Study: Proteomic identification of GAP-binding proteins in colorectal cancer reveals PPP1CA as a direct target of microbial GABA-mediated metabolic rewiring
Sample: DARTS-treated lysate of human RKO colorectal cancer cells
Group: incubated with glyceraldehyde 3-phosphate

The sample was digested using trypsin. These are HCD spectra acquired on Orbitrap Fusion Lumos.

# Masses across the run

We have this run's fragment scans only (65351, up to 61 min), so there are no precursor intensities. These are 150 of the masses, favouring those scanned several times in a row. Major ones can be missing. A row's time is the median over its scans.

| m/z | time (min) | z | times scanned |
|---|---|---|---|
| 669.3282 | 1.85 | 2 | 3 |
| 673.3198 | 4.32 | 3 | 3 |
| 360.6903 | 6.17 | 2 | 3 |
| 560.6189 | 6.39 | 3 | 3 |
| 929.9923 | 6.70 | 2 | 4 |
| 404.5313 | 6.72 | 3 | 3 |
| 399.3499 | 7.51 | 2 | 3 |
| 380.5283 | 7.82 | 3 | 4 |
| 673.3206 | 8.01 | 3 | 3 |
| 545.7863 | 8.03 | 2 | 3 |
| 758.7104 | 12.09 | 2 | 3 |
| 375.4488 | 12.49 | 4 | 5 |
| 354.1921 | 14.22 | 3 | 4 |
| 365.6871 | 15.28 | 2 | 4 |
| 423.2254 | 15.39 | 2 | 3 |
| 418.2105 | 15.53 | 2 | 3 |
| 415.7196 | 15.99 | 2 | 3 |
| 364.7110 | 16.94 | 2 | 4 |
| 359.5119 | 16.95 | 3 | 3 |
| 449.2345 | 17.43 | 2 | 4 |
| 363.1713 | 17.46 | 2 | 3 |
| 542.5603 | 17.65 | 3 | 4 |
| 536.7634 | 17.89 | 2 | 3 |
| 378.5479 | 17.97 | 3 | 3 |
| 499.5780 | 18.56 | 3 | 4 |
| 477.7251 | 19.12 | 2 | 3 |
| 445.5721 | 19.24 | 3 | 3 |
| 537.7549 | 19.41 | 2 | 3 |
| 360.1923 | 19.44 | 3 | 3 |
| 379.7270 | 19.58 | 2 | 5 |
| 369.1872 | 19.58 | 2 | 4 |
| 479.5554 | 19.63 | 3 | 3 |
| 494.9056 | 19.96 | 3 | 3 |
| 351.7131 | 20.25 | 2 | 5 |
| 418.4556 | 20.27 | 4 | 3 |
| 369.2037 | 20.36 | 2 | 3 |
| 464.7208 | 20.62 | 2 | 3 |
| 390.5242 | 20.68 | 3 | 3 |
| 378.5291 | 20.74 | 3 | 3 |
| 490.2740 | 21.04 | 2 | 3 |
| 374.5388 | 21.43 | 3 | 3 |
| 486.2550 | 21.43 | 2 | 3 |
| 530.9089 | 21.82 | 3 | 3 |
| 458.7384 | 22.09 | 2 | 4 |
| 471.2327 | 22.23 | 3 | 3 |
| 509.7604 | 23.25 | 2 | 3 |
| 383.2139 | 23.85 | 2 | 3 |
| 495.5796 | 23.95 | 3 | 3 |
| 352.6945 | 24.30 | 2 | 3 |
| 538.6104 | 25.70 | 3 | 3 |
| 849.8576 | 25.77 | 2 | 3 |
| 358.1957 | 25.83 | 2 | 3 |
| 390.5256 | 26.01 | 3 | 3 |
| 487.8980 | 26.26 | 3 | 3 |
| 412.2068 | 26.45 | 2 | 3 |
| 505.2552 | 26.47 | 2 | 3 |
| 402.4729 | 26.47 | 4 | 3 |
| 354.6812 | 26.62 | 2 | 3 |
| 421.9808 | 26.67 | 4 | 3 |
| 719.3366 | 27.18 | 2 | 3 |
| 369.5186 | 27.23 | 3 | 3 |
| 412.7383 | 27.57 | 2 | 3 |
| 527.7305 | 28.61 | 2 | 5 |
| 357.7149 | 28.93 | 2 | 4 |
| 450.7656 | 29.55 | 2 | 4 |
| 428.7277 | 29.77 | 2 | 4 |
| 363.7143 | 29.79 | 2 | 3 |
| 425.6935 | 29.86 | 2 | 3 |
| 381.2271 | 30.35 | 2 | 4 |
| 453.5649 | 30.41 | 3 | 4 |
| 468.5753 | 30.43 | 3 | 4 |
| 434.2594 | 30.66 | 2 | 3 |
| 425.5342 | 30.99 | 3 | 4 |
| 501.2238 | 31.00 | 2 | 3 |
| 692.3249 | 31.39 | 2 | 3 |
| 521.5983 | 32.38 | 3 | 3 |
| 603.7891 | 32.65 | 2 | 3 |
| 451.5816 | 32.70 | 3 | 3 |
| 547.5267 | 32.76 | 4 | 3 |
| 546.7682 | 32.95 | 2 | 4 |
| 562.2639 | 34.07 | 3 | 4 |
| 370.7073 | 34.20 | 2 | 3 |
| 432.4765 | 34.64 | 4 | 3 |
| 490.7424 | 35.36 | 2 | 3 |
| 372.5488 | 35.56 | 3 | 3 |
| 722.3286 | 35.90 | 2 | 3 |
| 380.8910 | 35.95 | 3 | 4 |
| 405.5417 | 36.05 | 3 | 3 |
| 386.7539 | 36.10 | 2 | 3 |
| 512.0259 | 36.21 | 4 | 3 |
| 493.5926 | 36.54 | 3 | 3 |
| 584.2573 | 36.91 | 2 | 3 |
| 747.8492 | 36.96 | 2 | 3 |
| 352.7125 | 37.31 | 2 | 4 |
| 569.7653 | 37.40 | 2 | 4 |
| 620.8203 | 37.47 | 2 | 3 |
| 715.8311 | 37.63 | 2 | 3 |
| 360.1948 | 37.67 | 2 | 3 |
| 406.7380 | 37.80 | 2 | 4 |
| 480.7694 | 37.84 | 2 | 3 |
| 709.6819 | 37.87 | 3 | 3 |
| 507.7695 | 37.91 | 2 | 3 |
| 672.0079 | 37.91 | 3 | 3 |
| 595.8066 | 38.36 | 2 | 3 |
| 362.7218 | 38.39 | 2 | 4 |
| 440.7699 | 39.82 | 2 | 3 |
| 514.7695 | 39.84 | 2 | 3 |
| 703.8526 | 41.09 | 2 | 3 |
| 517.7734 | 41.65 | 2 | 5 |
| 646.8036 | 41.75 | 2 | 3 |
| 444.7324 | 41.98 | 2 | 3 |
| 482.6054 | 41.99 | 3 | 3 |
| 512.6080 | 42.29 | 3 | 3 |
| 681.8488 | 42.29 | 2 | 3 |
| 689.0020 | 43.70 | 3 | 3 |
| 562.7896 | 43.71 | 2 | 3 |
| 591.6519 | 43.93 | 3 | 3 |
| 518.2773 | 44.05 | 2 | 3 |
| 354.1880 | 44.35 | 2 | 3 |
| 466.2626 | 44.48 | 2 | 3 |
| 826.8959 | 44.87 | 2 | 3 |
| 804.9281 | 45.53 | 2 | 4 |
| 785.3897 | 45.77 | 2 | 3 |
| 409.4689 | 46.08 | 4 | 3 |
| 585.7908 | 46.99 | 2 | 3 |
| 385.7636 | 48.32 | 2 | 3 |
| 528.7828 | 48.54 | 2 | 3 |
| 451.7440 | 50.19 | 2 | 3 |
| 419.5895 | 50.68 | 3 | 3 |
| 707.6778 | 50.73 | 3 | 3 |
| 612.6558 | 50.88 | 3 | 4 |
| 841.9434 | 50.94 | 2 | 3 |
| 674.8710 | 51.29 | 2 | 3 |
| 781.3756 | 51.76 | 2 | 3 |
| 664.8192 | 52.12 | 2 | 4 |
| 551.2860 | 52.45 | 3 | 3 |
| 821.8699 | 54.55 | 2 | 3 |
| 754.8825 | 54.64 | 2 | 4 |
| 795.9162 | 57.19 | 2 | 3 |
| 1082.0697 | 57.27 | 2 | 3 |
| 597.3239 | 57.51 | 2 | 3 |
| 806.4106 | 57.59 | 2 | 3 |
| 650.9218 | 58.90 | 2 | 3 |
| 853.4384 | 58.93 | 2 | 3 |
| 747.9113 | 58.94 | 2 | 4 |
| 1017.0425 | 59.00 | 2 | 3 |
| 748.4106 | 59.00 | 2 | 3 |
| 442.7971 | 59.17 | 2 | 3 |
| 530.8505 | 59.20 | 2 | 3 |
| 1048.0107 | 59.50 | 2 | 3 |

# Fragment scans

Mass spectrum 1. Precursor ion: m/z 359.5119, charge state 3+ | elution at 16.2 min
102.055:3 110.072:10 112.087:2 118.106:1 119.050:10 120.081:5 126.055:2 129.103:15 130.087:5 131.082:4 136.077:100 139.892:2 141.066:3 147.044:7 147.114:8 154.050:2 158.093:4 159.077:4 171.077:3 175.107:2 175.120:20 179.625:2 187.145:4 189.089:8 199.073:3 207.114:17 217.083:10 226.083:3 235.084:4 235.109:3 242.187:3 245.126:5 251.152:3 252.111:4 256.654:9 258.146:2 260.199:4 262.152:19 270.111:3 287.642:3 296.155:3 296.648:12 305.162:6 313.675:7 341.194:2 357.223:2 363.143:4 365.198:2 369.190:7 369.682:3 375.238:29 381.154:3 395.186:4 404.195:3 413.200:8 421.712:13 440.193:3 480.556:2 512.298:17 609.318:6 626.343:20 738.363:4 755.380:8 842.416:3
Leading candidate: YASENHLSR
ID confidence: secure
Source protein: Transmembrane 4 L6 family member 1 (TM4SF1, P30408)
Peak labels:
immonium Y 136.077
y3 375.238
y5 626.343
y1 175.120
y2 262.152
a2 207.114
y4 512.298
y7^2+ 421.712
immonium H 110.072
int SE 217.083
y4^2+ 256.654
y6 755.380
int SE-CO 189.089
y7-NH3^2+ 413.200
y5^2+ 313.675
y6-H2O^2+ 369.190
y5-NH3^2+ 305.162
y5-NH3 609.318
y2-NH3 245.126
int NH 252.111
int AS 159.077
int ENH-H2O 363.143
int AS-CO 131.082
y1-NH3 158.093
y6-NH3 738.363
int HL 251.152
y6-NH3^2+ 369.682
immonium E 102.055
y7 842.416
int AS-H2O 141.066
int ENH 381.154
b2 235.109
int SE-H2O 199.073
y3-H2O 357.223
int NHL 365.198
immonium R-NH3 112.087

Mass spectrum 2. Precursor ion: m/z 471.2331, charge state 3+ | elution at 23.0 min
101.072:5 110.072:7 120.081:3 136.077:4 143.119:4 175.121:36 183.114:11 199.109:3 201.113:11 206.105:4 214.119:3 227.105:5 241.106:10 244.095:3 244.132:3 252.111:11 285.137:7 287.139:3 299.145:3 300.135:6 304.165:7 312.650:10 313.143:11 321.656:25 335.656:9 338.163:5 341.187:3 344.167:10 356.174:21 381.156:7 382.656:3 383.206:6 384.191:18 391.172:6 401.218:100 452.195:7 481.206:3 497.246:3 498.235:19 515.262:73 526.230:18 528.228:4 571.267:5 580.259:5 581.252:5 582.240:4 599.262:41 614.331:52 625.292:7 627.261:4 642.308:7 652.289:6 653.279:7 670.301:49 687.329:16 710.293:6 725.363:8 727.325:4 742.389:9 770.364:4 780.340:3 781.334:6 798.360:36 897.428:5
Leading candidate: AFHNEAQVNPER
ID confidence: secure
Source protein: T-complex protein 1 subunit alpha (TCP1, P17987)
Peak labels:
y3 401.218
y4 515.262
y5 614.331
b6 670.301
b5 599.262
b7 798.360
y1 175.121
b3 356.174
y4-NH3 498.235
y3-NH3 384.191
y3^2+ 201.113
int HN 252.111
b6^2+ 335.656
y6 742.389
y6-NH3 725.363
int HNEA 452.195
immonium H 110.072
y2 304.165
b6-NH3 653.279
a6 642.308
int HNE 381.156
int FH 285.137
b7-NH3 781.334
b6-H2O 652.289
b7-NH3^2+ 391.172
b5^2+ 300.135
y3-H2O 383.206
a5 571.267
int PE 227.105
b3-H2O 338.163
immonium Q 101.072
b5-H2O 581.252
b8 897.428
a7 770.364
int FHNE 528.228
b5-NH3 582.240
int VN 214.119
y4-H2O 497.246
y2-NH3 287.139
immonium F 120.081
int PE-CO 199.109
int NE 244.095

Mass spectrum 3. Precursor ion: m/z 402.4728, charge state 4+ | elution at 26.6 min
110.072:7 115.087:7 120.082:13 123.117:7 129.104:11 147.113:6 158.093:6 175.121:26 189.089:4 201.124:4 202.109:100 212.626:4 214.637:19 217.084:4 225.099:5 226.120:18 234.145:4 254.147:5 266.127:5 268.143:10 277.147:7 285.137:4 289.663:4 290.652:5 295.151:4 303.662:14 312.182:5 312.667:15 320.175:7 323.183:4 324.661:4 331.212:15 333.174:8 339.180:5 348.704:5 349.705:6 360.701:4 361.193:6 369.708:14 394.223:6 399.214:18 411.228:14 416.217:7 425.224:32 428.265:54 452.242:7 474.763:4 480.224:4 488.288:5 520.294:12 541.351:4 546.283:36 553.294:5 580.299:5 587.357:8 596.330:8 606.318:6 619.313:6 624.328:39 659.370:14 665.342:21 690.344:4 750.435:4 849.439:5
Leading candidate: RASHTAPQVLFSHR
ID confidence: secure
Source protein: Actin-related protein 2/3 complex subunit 2 (ARPC2, O15144)
Peak labels:
b6 624.328
y4 546.283
b8^2+ 425.224
y1 175.121
y3 399.214
b6^2+ 312.667
y5 659.370
b6-H2O^2+ 303.662
immonium F 120.082
b5-H2O^2+ 268.143
b11-NH3^2+ 596.330
b5^2+ 277.147
b4 452.242
b8-H2O^2+ 416.217
immonium H 110.072
b3^2+ 158.093
b6-H2O 606.318
b7^2+ 361.193
int QVLF 488.288
b8 849.439
b5 553.294
y2 312.182
b9^2+ 474.763
y2-NH3 295.151
Another precursor seems to contribute: KGHAVGDIPGVR (3+), giving y3 331.212, b4 394.223, y4 428.265, y5 541.351, b7 665.342

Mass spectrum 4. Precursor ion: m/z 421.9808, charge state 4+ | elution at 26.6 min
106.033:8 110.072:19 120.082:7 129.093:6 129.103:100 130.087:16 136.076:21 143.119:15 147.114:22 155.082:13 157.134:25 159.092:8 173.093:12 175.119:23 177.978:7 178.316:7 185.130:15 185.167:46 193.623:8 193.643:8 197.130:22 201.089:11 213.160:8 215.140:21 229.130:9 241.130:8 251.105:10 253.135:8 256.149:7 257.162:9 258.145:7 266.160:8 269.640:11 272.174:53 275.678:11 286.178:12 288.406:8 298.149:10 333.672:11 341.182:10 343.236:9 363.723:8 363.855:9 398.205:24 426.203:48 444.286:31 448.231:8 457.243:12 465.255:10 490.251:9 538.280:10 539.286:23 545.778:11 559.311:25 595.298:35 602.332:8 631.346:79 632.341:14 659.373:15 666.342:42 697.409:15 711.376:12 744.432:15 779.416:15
Leading candidate: KHQALQAEIAGHEPR
ID confidence: secure
Source protein: Spectrin alpha chain, non-erythrocytic 1 (SPTAN1, Q13813)
Peak labels:
y2 272.174
y6 666.342
y5 595.298
y1 175.119
immonium H 110.072
y7 779.416
y10-NH3^2+ 545.778
y6^2+ 333.672
y4^2+ 269.640
y5^2+ 298.149
y4 538.280
b4 465.255
y9^2+ 490.251
b4-NH3 448.231
b2 266.160

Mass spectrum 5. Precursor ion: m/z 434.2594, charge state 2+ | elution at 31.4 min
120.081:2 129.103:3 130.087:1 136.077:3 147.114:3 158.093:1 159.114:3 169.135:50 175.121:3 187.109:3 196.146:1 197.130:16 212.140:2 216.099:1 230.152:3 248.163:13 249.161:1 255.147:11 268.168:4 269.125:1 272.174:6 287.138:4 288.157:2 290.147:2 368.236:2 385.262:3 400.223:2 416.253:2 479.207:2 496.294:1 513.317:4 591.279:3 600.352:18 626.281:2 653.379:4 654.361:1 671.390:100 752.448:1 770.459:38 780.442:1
Leading candidate: PVASQLPR
ID confidence: secure
Source protein: Prohibitin 1 (PHB1, P35232)
Peak labels:
y6 671.390
a2 169.135
y7 770.459
y5 600.352
b2 197.130
y2-NH3 255.147
y2 272.174
int ASQ 287.138
y6-H2O 653.379
b3 268.168
y4 513.317
y3 385.262
y1 175.121
y3-NH3 368.236
int ASQL 400.223
y7-H2O 752.448
int SQ 216.099
y6-NH3 654.361
int ASQ-H2O 269.125
y1-NH3 158.093
y4-NH3 496.294

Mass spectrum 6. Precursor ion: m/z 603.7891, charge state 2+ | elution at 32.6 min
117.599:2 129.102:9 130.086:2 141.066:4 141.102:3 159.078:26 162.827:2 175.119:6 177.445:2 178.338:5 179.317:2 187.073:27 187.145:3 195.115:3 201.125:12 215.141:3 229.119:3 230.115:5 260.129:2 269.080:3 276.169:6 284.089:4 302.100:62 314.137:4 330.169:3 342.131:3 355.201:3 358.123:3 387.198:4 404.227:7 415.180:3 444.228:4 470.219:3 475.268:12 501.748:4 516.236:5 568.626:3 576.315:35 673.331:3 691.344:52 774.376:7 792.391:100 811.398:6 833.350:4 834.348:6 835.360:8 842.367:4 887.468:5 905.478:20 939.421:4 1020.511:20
Leading candidate: DADLTDTAQTR
ID confidence: secure
Source protein: GDP-L-fucose synthase (GFUS, Q13630)
Peak labels:
y7 792.391
b3 302.100
y6 691.344
y5 576.315
b2 187.073
a2 159.078
y8 905.478
y9 1020.511
y4 475.268
int DL-CO 201.125
y3 404.227
y7-H2O 774.376
y2 276.169
y1 175.119
int QT 230.115
b5 516.236
y8-H2O 887.468
y9-H2O^2+ 501.748
b3-H2O 284.089
y3-NH3 387.198
y6-H2O 673.331
int DLT 330.169
int LT 215.141
int DL 229.119
b4 415.180
int LT-CO 187.145

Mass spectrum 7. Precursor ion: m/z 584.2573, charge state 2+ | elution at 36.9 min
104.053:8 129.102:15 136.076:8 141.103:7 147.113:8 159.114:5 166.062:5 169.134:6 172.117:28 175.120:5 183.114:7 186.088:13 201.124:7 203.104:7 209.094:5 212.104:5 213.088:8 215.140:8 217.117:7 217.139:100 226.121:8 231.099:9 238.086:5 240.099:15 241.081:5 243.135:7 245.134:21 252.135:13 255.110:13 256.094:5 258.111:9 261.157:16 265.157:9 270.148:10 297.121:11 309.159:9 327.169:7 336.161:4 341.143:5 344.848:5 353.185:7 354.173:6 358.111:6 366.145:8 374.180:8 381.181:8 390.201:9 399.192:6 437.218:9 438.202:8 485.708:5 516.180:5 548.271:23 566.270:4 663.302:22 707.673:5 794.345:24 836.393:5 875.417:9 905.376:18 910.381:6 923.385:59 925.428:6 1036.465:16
Leading candidate: MIEMDGTENK
ID confidence: secure
Source protein: Alpha-enolase (ENO1, P06733)
Peak labels:
a2 217.139
y8 923.385
y7 794.345
y5 548.271
y6 663.302
b2 245.134
y8-H2O 905.376
y9 1036.465
y2 261.157
y1-H2O 129.102
int TE 231.099
y3 390.201
immonium M 104.053
int TE-H2O 213.088
y1 147.113
b3 374.180
int IE-CO 215.140
int IE 243.135
int TE-CO 203.104

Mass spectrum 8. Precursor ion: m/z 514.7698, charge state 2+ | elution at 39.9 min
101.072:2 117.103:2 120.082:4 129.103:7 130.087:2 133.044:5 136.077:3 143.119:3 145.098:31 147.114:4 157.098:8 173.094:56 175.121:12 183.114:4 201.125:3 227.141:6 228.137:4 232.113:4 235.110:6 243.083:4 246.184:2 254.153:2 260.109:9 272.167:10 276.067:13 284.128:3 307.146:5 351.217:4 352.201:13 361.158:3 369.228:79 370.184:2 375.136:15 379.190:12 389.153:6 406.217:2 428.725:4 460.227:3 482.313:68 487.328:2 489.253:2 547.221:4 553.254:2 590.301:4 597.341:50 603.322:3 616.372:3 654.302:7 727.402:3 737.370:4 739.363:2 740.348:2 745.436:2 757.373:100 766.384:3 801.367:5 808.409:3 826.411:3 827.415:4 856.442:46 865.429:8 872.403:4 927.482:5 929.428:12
Leading candidate: TAVC[Carbamidomethyl]DIPPR
ID confidence: secure
Source protein: Tubulin beta-4B chain (TUBB4B, P68371) (or a close relative)
Peak labels:
y6 757.373
y3 369.228
y4 482.313
b2 173.094
y5 597.341
y7 856.442
a2 145.098
int VC[Carbamidomethyl]D 375.136
y3-NH3 352.201
int C[Carbamidomethyl]D 276.067
y6^2+ 379.190
y1 175.121
int VC[Carbamidomethyl] 260.109
int C[Carbamidomethyl]DI 389.153
immonium C(cam) 133.044
y8 927.482
int VC[Carbamidomethyl]-CO 232.113
b5 547.221
y3-H2O 351.217
y7^2+ 428.725
b3-H2O 254.153
y6-H2O 739.363
y6-NH3 740.348
y6-H2O^2+ 370.184

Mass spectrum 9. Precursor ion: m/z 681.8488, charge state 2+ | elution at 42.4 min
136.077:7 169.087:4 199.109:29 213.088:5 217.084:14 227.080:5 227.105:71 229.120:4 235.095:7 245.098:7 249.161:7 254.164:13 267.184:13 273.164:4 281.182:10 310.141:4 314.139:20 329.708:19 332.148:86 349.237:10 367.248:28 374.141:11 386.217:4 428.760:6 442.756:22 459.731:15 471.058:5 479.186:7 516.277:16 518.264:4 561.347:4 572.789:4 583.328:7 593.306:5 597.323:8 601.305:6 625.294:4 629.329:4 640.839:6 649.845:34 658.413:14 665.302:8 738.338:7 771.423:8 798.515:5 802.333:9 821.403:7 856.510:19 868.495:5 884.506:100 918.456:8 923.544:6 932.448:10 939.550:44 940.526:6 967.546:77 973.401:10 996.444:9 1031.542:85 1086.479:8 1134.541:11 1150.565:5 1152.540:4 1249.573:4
Leading candidate: LPRPPPPEM[Oxidation]PES
ID confidence: secure
Source protein: Solute carrier family 25 member 3 (SLC25A3, Q00325)
Peak labels:
b8 884.506
y3 332.148
b9 1031.542
b9-CH4SO 967.546
int PE 227.105
precursor-CH4SO^2+ 649.845
int PE-CO 199.109
b3 367.248
b8^2+ 442.756
y3-H2O 314.139
a8 856.510
b6^2+ 329.708
b9^2+ 516.277
y2-H2O 217.084
b6 658.413
int PR 254.164
y10-H2O 1134.541
int PEM[Oxidation] 374.141
b3-H2O 349.237
y9-CH4SO 932.448
y9 996.444
y7 802.333
int PPPPEM[Oxidation] 665.302
y2 235.095
y7-CH4SO 738.338
int M[Oxidation]P 245.098
y4 479.186
y11-CH4SO^2+ 593.306
y10 1152.540
b5 561.347
y11^2+ 625.294
int PPPPE 518.264
b11^2+ 629.329

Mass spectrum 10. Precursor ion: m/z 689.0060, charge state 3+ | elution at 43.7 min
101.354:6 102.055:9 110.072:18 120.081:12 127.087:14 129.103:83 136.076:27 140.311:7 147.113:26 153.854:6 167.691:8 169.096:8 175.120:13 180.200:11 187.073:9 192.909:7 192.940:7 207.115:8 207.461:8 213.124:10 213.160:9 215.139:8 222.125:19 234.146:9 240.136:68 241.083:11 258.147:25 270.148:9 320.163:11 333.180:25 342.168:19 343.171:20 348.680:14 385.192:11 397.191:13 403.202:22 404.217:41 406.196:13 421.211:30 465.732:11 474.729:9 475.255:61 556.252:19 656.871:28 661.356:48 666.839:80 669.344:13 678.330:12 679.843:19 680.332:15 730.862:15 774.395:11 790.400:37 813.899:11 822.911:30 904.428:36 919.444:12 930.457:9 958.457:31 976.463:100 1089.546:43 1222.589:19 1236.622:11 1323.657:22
Leading candidate: EKYPSHSFIGEESVAAGEK
ID confidence: secure
Source protein: Inositol monophosphatase 1 (IMPA1, P29218)
Peak labels:
b8 976.463
y1-H2O 129.103
b2-H2O 240.136
y5 475.255
y7 661.356
b9 1089.546
y4 404.217
y8 790.400
y17^2+ 904.428
b8-H2O 958.457
y16^2+ 822.911
b3 421.211
immonium Y 136.076
y1 147.113
b2 258.147
y3 333.180
y13 1323.657
b3-H2O 403.202
immonium H 110.072
y14^2+ 730.862
b7-H2O^2+ 406.196
int PSHSFI 669.344
immonium F 120.081
y9 919.444
y16-H2O^2+ 813.899
y12 1236.622
a1 102.055
int GE 187.073

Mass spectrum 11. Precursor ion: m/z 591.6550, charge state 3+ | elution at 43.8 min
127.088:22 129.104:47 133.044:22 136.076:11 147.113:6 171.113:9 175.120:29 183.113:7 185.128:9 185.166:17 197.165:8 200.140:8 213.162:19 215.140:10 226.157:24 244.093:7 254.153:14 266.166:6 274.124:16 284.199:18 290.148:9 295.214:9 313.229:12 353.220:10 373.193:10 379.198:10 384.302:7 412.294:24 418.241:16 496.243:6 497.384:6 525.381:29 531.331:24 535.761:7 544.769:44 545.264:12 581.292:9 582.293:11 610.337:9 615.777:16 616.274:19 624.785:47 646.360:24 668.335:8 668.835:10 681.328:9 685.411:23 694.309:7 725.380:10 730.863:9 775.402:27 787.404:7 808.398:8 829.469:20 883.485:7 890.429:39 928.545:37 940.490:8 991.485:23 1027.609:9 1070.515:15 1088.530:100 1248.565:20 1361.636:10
Leading candidate: KAIVIC[Carbamidomethyl]PTDEDLKDR
ID confidence: probable
Source protein: Heterogeneous nuclear ribonucleoprotein U-like protein 1 (HNRNPUL1, Q9BUJ2)
Peak labels:
y9 1088.530
y10^2+ 624.785
y9^2+ 544.769
y7 890.429
b5 525.381
y1 175.120
y6 775.402
b4 412.294
y4 531.331
y5 646.360
b6 685.411
y8 991.485
immonium C(cam) 133.044
y10 1248.565
y10-NH3^2+ 616.274
int IV 213.162
int AIV 284.199
int IV-CO 185.166
y10-H2O^2+ 615.777
int IC[Carbamidomethyl] 274.124
y3 418.241
y9-H2O 1070.515
b3 313.229
y6-H2O^2+ 379.198
int VIC[Carbamidomethyl] 373.193
y11 1361.636
y11^2+ 681.328
int AI 185.128
b3-H2O 295.214
y2 290.148
y12^2+ 730.863
b2 200.140
b2-NH3 183.113
y9-H2O^2+ 535.761
y13^2+ 787.404
a4 384.302
y4^2+ 266.166
a5 497.384
y8^2+ 496.243

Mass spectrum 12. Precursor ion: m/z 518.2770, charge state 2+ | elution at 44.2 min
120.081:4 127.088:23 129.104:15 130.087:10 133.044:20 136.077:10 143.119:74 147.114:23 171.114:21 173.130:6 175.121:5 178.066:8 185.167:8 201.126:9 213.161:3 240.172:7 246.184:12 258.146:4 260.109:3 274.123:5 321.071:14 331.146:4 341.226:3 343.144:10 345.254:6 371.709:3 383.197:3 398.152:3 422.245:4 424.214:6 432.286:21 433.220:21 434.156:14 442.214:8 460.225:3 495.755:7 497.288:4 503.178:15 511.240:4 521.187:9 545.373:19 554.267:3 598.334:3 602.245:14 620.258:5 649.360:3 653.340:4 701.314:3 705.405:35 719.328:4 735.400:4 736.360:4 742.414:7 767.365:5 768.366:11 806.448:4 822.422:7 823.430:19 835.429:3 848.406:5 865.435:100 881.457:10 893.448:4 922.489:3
Leading candidate: AVC[Carbamidomethyl]C[Carbamidomethyl]LSVVK
ID confidence: secure
Source protein: THUMP domain-containing protein 1 (THUMPD1, Q9NXG2)
Peak labels:
y7 865.435
a2 143.119
y6 705.405
y1 147.114
y7^2+ 433.220
y4 432.286
b2 171.114
immonium C(cam) 133.044
y5 545.373
y1-H2O 129.104
int C[Carbamidomethyl]C[Carbamidomethyl]L 434.156
int C[Carbamidomethyl]C[Carbamidomethyl] 321.071
y2 246.184
y1-NH3 130.087
int C[Carbamidomethyl]C[Carbamidomethyl]LS 521.187
int LS 201.126
y3 345.254
int LS-CO 173.130
y7-H2O^2+ 424.214
int C[Carbamidomethyl]L 274.123
y7-NH3 848.406
b3 331.146
int C[Carbamidomethyl]LSV 460.225
int VC[Carbamidomethyl] 260.109

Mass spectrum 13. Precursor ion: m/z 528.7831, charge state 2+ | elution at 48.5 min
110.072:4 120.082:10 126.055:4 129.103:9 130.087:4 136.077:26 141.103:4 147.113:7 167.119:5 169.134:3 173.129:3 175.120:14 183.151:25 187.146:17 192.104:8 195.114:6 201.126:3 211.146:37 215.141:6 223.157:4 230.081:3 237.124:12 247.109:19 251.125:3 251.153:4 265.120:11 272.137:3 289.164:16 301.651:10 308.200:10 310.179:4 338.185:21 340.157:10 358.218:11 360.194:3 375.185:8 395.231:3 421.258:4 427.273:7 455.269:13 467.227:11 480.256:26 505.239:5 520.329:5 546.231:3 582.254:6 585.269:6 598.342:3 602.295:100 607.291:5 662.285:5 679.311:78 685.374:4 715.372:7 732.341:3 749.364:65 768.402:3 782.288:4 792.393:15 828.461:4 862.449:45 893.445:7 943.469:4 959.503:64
Leading candidate: PPLFPSENR
ID confidence: secure
Source protein: Transmembrane emp24 domain-containing protein 7 (TMED7, Q9Y3B3) (or a close relative)
Peak labels:
y5 602.295
y6 749.364
y8 959.503
y7 862.449
int PL 211.146
y8^2+ 480.256
int PL-CO 183.151
y2 289.164
y1 175.120
b4 455.269
int PLF 358.218
immonium F 120.082
b3 308.200
y5^2+ 301.651
y6^2+ 375.185
a4 427.273
y5-NH3 585.269
b2 195.114
y4 505.239
a2 167.119
y2-NH3 272.137
b7 768.402
y6-NH3 732.341

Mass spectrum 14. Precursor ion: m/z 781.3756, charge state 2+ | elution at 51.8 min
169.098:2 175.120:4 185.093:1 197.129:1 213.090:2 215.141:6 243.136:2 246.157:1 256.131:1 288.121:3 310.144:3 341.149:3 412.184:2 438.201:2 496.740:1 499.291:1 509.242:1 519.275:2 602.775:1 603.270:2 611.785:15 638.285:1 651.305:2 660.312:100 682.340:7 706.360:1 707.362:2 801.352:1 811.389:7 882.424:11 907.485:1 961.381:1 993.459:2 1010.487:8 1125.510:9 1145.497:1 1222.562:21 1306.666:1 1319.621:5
Leading candidate: ELPPDQAEYC[Carbamidomethyl]IAR
ID confidence: secure
Source protein: Alpha-actinin-4 (ACTN4, O43707) (or a close relative)
Peak labels:
y11^2+ 660.312
y10 1222.562
y10^2+ 611.785
y7 882.424
y9 1125.510
y8 1010.487
y6 811.389
y5 682.340
a2 215.141
y11 1319.621
y1 175.120
int PDQ 341.149
int PPD 310.144
int PD 213.090
int PPDQ 438.201
y4 519.275
y8-NH3 993.459
y10-NH3^2+ 603.270
b2 243.136
y11-H2O^2+ 651.305
int PDQA 412.184
int PPDQAE 638.285
int PPDQA 509.242
int PD-CO 185.093
y8-H2O^2+ 496.740
y2 246.157
y10-H2O^2+ 602.775

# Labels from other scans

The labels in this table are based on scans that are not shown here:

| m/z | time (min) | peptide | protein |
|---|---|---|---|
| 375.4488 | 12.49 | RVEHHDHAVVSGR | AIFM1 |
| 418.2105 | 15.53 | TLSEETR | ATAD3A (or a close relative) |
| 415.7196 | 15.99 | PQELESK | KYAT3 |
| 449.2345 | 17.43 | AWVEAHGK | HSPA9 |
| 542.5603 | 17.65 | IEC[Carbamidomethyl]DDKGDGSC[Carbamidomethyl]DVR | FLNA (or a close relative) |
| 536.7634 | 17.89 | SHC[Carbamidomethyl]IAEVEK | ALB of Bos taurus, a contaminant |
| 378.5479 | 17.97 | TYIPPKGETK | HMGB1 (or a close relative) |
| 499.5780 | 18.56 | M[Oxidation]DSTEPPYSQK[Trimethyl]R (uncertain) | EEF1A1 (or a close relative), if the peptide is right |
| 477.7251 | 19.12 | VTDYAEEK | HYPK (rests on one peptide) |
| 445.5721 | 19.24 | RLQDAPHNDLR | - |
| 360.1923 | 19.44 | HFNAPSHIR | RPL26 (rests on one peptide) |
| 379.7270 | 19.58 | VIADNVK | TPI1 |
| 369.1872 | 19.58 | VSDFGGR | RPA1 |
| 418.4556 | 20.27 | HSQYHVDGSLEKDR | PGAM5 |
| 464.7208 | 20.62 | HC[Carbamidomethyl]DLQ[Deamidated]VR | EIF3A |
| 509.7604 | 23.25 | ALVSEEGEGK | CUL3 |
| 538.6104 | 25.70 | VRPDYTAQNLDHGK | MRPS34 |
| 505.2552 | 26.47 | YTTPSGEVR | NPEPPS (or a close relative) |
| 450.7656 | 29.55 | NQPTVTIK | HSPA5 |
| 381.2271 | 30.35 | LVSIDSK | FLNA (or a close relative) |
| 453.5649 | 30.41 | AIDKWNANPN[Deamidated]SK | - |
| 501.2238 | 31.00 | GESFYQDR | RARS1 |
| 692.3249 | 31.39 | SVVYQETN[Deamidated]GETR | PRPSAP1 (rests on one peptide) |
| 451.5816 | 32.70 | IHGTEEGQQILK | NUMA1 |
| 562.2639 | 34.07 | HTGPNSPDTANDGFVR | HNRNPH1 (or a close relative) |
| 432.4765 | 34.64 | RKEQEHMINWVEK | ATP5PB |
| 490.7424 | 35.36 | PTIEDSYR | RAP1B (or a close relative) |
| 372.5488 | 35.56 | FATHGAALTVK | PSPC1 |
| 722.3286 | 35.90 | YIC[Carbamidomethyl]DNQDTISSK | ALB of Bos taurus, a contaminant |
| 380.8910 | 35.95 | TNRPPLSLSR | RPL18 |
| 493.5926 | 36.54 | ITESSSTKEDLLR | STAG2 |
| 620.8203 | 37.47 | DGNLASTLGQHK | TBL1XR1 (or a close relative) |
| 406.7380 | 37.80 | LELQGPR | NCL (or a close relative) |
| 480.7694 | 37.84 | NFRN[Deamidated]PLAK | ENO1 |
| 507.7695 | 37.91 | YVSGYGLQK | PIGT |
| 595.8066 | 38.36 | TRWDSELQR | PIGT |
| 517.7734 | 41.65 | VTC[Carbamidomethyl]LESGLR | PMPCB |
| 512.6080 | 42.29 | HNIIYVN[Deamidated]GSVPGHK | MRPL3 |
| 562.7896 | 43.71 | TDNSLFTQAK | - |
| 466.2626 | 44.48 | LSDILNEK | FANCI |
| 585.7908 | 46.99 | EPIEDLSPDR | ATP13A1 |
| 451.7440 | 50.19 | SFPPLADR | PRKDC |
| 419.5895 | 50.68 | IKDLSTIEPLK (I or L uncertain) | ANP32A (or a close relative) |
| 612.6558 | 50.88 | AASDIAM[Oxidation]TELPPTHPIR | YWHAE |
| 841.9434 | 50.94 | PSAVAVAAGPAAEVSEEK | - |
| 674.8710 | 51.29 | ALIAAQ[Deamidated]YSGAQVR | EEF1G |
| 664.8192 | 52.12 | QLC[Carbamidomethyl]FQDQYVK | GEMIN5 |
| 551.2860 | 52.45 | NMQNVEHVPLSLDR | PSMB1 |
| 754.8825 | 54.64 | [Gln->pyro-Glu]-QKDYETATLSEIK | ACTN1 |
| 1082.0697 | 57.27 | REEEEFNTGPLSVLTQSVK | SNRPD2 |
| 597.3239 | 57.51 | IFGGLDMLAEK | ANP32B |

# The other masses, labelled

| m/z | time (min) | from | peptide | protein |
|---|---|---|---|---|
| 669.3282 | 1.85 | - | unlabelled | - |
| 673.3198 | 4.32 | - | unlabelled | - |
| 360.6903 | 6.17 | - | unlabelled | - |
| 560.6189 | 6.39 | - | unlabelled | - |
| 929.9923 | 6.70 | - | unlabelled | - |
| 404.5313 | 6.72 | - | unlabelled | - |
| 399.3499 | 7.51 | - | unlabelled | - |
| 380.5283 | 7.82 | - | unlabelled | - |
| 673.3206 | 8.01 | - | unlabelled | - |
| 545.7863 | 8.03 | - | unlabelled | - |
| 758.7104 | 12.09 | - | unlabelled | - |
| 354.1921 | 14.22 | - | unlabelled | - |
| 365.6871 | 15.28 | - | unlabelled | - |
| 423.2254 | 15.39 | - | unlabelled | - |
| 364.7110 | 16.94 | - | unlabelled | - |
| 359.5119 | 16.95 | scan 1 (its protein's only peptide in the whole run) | YASENHLSR | TM4SF1 (rests on one peptide) |
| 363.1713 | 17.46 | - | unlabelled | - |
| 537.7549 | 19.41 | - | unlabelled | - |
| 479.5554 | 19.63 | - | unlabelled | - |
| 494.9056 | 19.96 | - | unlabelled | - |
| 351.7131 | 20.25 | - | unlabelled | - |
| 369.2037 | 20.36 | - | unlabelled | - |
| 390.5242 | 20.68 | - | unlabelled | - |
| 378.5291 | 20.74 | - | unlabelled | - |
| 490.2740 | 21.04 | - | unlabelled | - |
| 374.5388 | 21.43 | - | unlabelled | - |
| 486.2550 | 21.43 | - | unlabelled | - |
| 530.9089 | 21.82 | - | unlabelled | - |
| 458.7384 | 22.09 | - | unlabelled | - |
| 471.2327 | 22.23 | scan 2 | AFHNEAQVNPER | TCP1 |
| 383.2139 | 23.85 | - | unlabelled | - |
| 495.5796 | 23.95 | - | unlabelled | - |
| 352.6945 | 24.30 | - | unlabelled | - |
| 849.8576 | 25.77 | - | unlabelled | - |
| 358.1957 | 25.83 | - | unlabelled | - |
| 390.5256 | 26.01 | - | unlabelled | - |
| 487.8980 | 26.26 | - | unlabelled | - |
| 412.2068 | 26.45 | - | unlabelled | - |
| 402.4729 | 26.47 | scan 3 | RASHTAPQVLFSHR | ARPC2 |
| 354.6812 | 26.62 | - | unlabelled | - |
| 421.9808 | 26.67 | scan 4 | KHQALQAEIAGHEPR | SPTAN1 |
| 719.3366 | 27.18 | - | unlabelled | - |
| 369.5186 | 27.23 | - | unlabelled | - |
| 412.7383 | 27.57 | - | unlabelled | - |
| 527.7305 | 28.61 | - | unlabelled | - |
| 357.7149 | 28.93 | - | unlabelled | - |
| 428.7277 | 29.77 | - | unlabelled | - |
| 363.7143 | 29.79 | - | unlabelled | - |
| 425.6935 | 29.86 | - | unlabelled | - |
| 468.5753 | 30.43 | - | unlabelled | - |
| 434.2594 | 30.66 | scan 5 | PVASQLPR | PHB1 |
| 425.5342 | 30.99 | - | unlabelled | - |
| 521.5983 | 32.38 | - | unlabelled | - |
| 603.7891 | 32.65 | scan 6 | DADLTDTAQTR | GFUS |
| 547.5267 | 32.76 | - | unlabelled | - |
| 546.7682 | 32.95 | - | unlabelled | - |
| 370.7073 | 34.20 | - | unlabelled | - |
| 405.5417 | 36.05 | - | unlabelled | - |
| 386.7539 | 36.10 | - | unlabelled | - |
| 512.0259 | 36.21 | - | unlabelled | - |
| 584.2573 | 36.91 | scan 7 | MIEMDGTENK | ENO1 |
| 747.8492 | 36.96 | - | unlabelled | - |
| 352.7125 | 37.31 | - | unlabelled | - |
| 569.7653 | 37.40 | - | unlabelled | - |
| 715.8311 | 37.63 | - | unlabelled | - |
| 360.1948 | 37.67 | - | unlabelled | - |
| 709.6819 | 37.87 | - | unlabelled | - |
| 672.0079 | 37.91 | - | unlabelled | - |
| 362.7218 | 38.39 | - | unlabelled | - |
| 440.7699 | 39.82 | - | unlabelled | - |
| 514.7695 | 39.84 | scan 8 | TAVC[Carbamidomethyl]DIPPR | TUBB4B (or a close relative) |
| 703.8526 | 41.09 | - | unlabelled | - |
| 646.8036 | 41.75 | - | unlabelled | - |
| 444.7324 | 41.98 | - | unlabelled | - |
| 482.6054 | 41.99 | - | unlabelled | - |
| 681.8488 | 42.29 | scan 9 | LPRPPPPEM[Oxidation]PES | SLC25A3 |
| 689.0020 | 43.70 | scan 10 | EKYPSHSFIGEESVAAGEK | IMPA1 |
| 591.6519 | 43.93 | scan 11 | KAIVIC[Carbamidomethyl]PTDEDLKDR | HNRNPUL1 |
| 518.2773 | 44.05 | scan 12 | AVC[Carbamidomethyl]C[Carbamidomethyl]LSVVK | THUMPD1 |
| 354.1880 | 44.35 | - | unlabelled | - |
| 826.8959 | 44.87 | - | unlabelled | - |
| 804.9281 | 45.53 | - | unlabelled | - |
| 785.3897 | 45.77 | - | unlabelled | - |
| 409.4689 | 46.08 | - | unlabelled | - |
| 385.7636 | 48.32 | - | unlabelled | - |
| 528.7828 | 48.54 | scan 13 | PPLFPSENR | TMED7 (or a close relative) |
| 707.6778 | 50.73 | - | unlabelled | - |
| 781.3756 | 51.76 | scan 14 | ELPPDQAEYC[Carbamidomethyl]IAR | ACTN4 (or a close relative) |
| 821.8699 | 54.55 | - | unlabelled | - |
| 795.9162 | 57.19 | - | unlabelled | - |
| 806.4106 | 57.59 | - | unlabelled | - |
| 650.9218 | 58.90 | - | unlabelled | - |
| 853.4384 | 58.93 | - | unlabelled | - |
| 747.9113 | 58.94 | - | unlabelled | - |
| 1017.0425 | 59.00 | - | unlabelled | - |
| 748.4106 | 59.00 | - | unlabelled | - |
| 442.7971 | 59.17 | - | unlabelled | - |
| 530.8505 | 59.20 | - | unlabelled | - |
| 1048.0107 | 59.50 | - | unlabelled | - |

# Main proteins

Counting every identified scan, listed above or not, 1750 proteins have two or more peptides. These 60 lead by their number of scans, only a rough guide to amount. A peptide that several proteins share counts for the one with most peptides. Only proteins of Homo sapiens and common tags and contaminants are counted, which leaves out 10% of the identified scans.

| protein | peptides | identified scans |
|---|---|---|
| Actin, cytoplasmic 2 (ACTG1, P63261) (or a close relative) | 46 | 107 |
| Filamin-A (FLNA, P21333) | 77 | 95 |
| DNA-dependent protein kinase catalytic subunit (PRKDC, P78527) | 74 | 82 |
| Heat shock protein HSP 90-beta (HSP90AB1, P08238) | 55 | 82 |
| Myosin-9 (MYH9, P35579) | 61 | 71 |
| Alpha-enolase (ENO1, P06733) | 42 | 70 |
| Endoplasmic reticulum chaperone BiP (HSPA5, P11021) | 49 | 69 |
| Stress-70 protein, mitochondrial (HSPA9, P38646) | 47 | 67 |
| Protein disulfide-isomerase A3 (PDIA3, P30101) | 47 | 66 |
| Clathrin heavy chain 1 (CLTC, Q00610) | 51 | 64 |
| Heat shock cognate 71 kDa protein (HSPA8, P11142) | 35 | 62 |
| Fatty acid synthase (FASN, P49327) | 53 | 61 |
| Elongation factor 2 (EEF2, P13639) | 39 | 60 |
| Pyruvate kinase PKM (PKM, P14618) | 43 | 58 |
| Cytoplasmic dynein 1 heavy chain 1 (DYNC1H1, Q14204) | 48 | 57 |
| Alpha-actinin-4 (ACTN4, O43707) | 38 | 57 |
| Plectin (PLEC, Q15149) | 48 | 52 |
| Filamin-B (FLNB, O75369) | 44 | 52 |
| Glyceraldehyde-3-phosphate dehydrogenase (GAPDH, P04406) | 27 | 45 |
| Aspartate aminotransferase, mitochondrial (GOT2, P00505) | 26 | 43 |
| Protein disulfide-isomerase A4 (PDIA4, P13667) | 34 | 42 |
| Protein disulfide-isomerase (P4HB, P07237) | 32 | 40 |
| Keratin, type II cytoskeletal 1 (KRT1, P04264), a common contaminant | 30 | 40 |
| Plastin-2 (LCP1, P13796) | 29 | 39 |
| Alpha-actinin-1 (ACTN1, P12814) | 27 | 39 |
| Bifunctional glutamate/proline--tRNA ligase (EPRS1, P07814) | 32 | 38 |
| Phosphoglycerate kinase 1 (PGK1, P00558) | 29 | 38 |
| X-ray repair cross-complementing protein 6 (XRCC6, P12956) | 29 | 38 |
| Glucose-6-phosphate isomerase (GPI, P06744) | 27 | 37 |
| L-lactate dehydrogenase A chain (LDHA, P00338) | 21 | 36 |
| Trypsin (P00761, Sus scrofa), a common contaminant | 10 | 36 |
| Pre-mRNA-processing-splicing factor 8 (PRPF8, Q6P2Q9) | 32 | 34 |
| X-ray repair cross-complementing protein 5 (XRCC5, P13010) | 30 | 34 |
| Albumin (ALB, P02769, Bos taurus), a common contaminant | 30 | 34 |
| Spectrin alpha chain, non-erythrocytic 1 (SPTAN1, Q13813) | 29 | 34 |
| Inositol 1,4,5-trisphosphate-gated calcium channel ITPR3 (ITPR3, Q14573) | 28 | 32 |
| Keratin, type I cytoskeletal 10 (KRT10, P13645), a common contaminant | 25 | 32 |
| Heat shock 70 kDa protein 4 (HSPA4, P34932) | 25 | 32 |
| Sodium/potassium-transporting ATPase subunit alpha-1 (ATP1A1, P05023) | 26 | 31 |
| Endoplasmin (HSP90B1, P14625) | 26 | 31 |
| Eukaryotic translation initiation factor 3 subunit A (EIF3A, Q14152) | 25 | 31 |
| Phosphoglycerate mutase 1 (PGAM1, P18669) | 17 | 31 |
| Stress-induced-phosphoprotein 1 (STIP1, P31948) | 26 | 30 |
| Staphylococcal nuclease domain-containing protein 1 (SND1, Q7KZF4) | 25 | 30 |
| 26S proteasome non-ATPase regulatory subunit 2 (PSMD2, Q13200) | 24 | 30 |
| Valine--tRNA ligase (VARS1, P26640) | 24 | 30 |
| 14-3-3 protein epsilon (YWHAE, P62258) | 23 | 30 |
| Malate dehydrogenase, mitochondrial (MDH2, P40926) | 22 | 30 |
| Profilin-1 (PFN1, P07737) | 19 | 30 |
| Triosephosphate isomerase (TPI1, P60174) | 18 | 29 |
| Calnexin (CANX, P27824) | 25 | 28 |
| Transitional endoplasmic reticulum ATPase (VCP, P55072) | 25 | 28 |
| Dolichyl-diphosphooligosaccharide--protein glycosyltransferase subunit 1 (RPN1, P04843) | 25 | 28 |
| Rab GDP dissociation inhibitor beta (GDI2, P50395) | 23 | 28 |
| T-complex protein 1 subunit theta (CCT8, P50990) | 22 | 28 |
| Hexokinase-1 (HK1, P19367) | 21 | 28 |
| T-complex protein 1 subunit beta (CCT2, P78371) | 19 | 28 |
| Cofilin-1 (CFL1, P23528) | 18 | 28 |
| 14-3-3 protein zeta/delta (YWHAZ, P63104) | 15 | 28 |
| ATP synthase F(1) complex subunit alpha, mitochondrial (ATP5F1A, P25705) | 23 | 27 |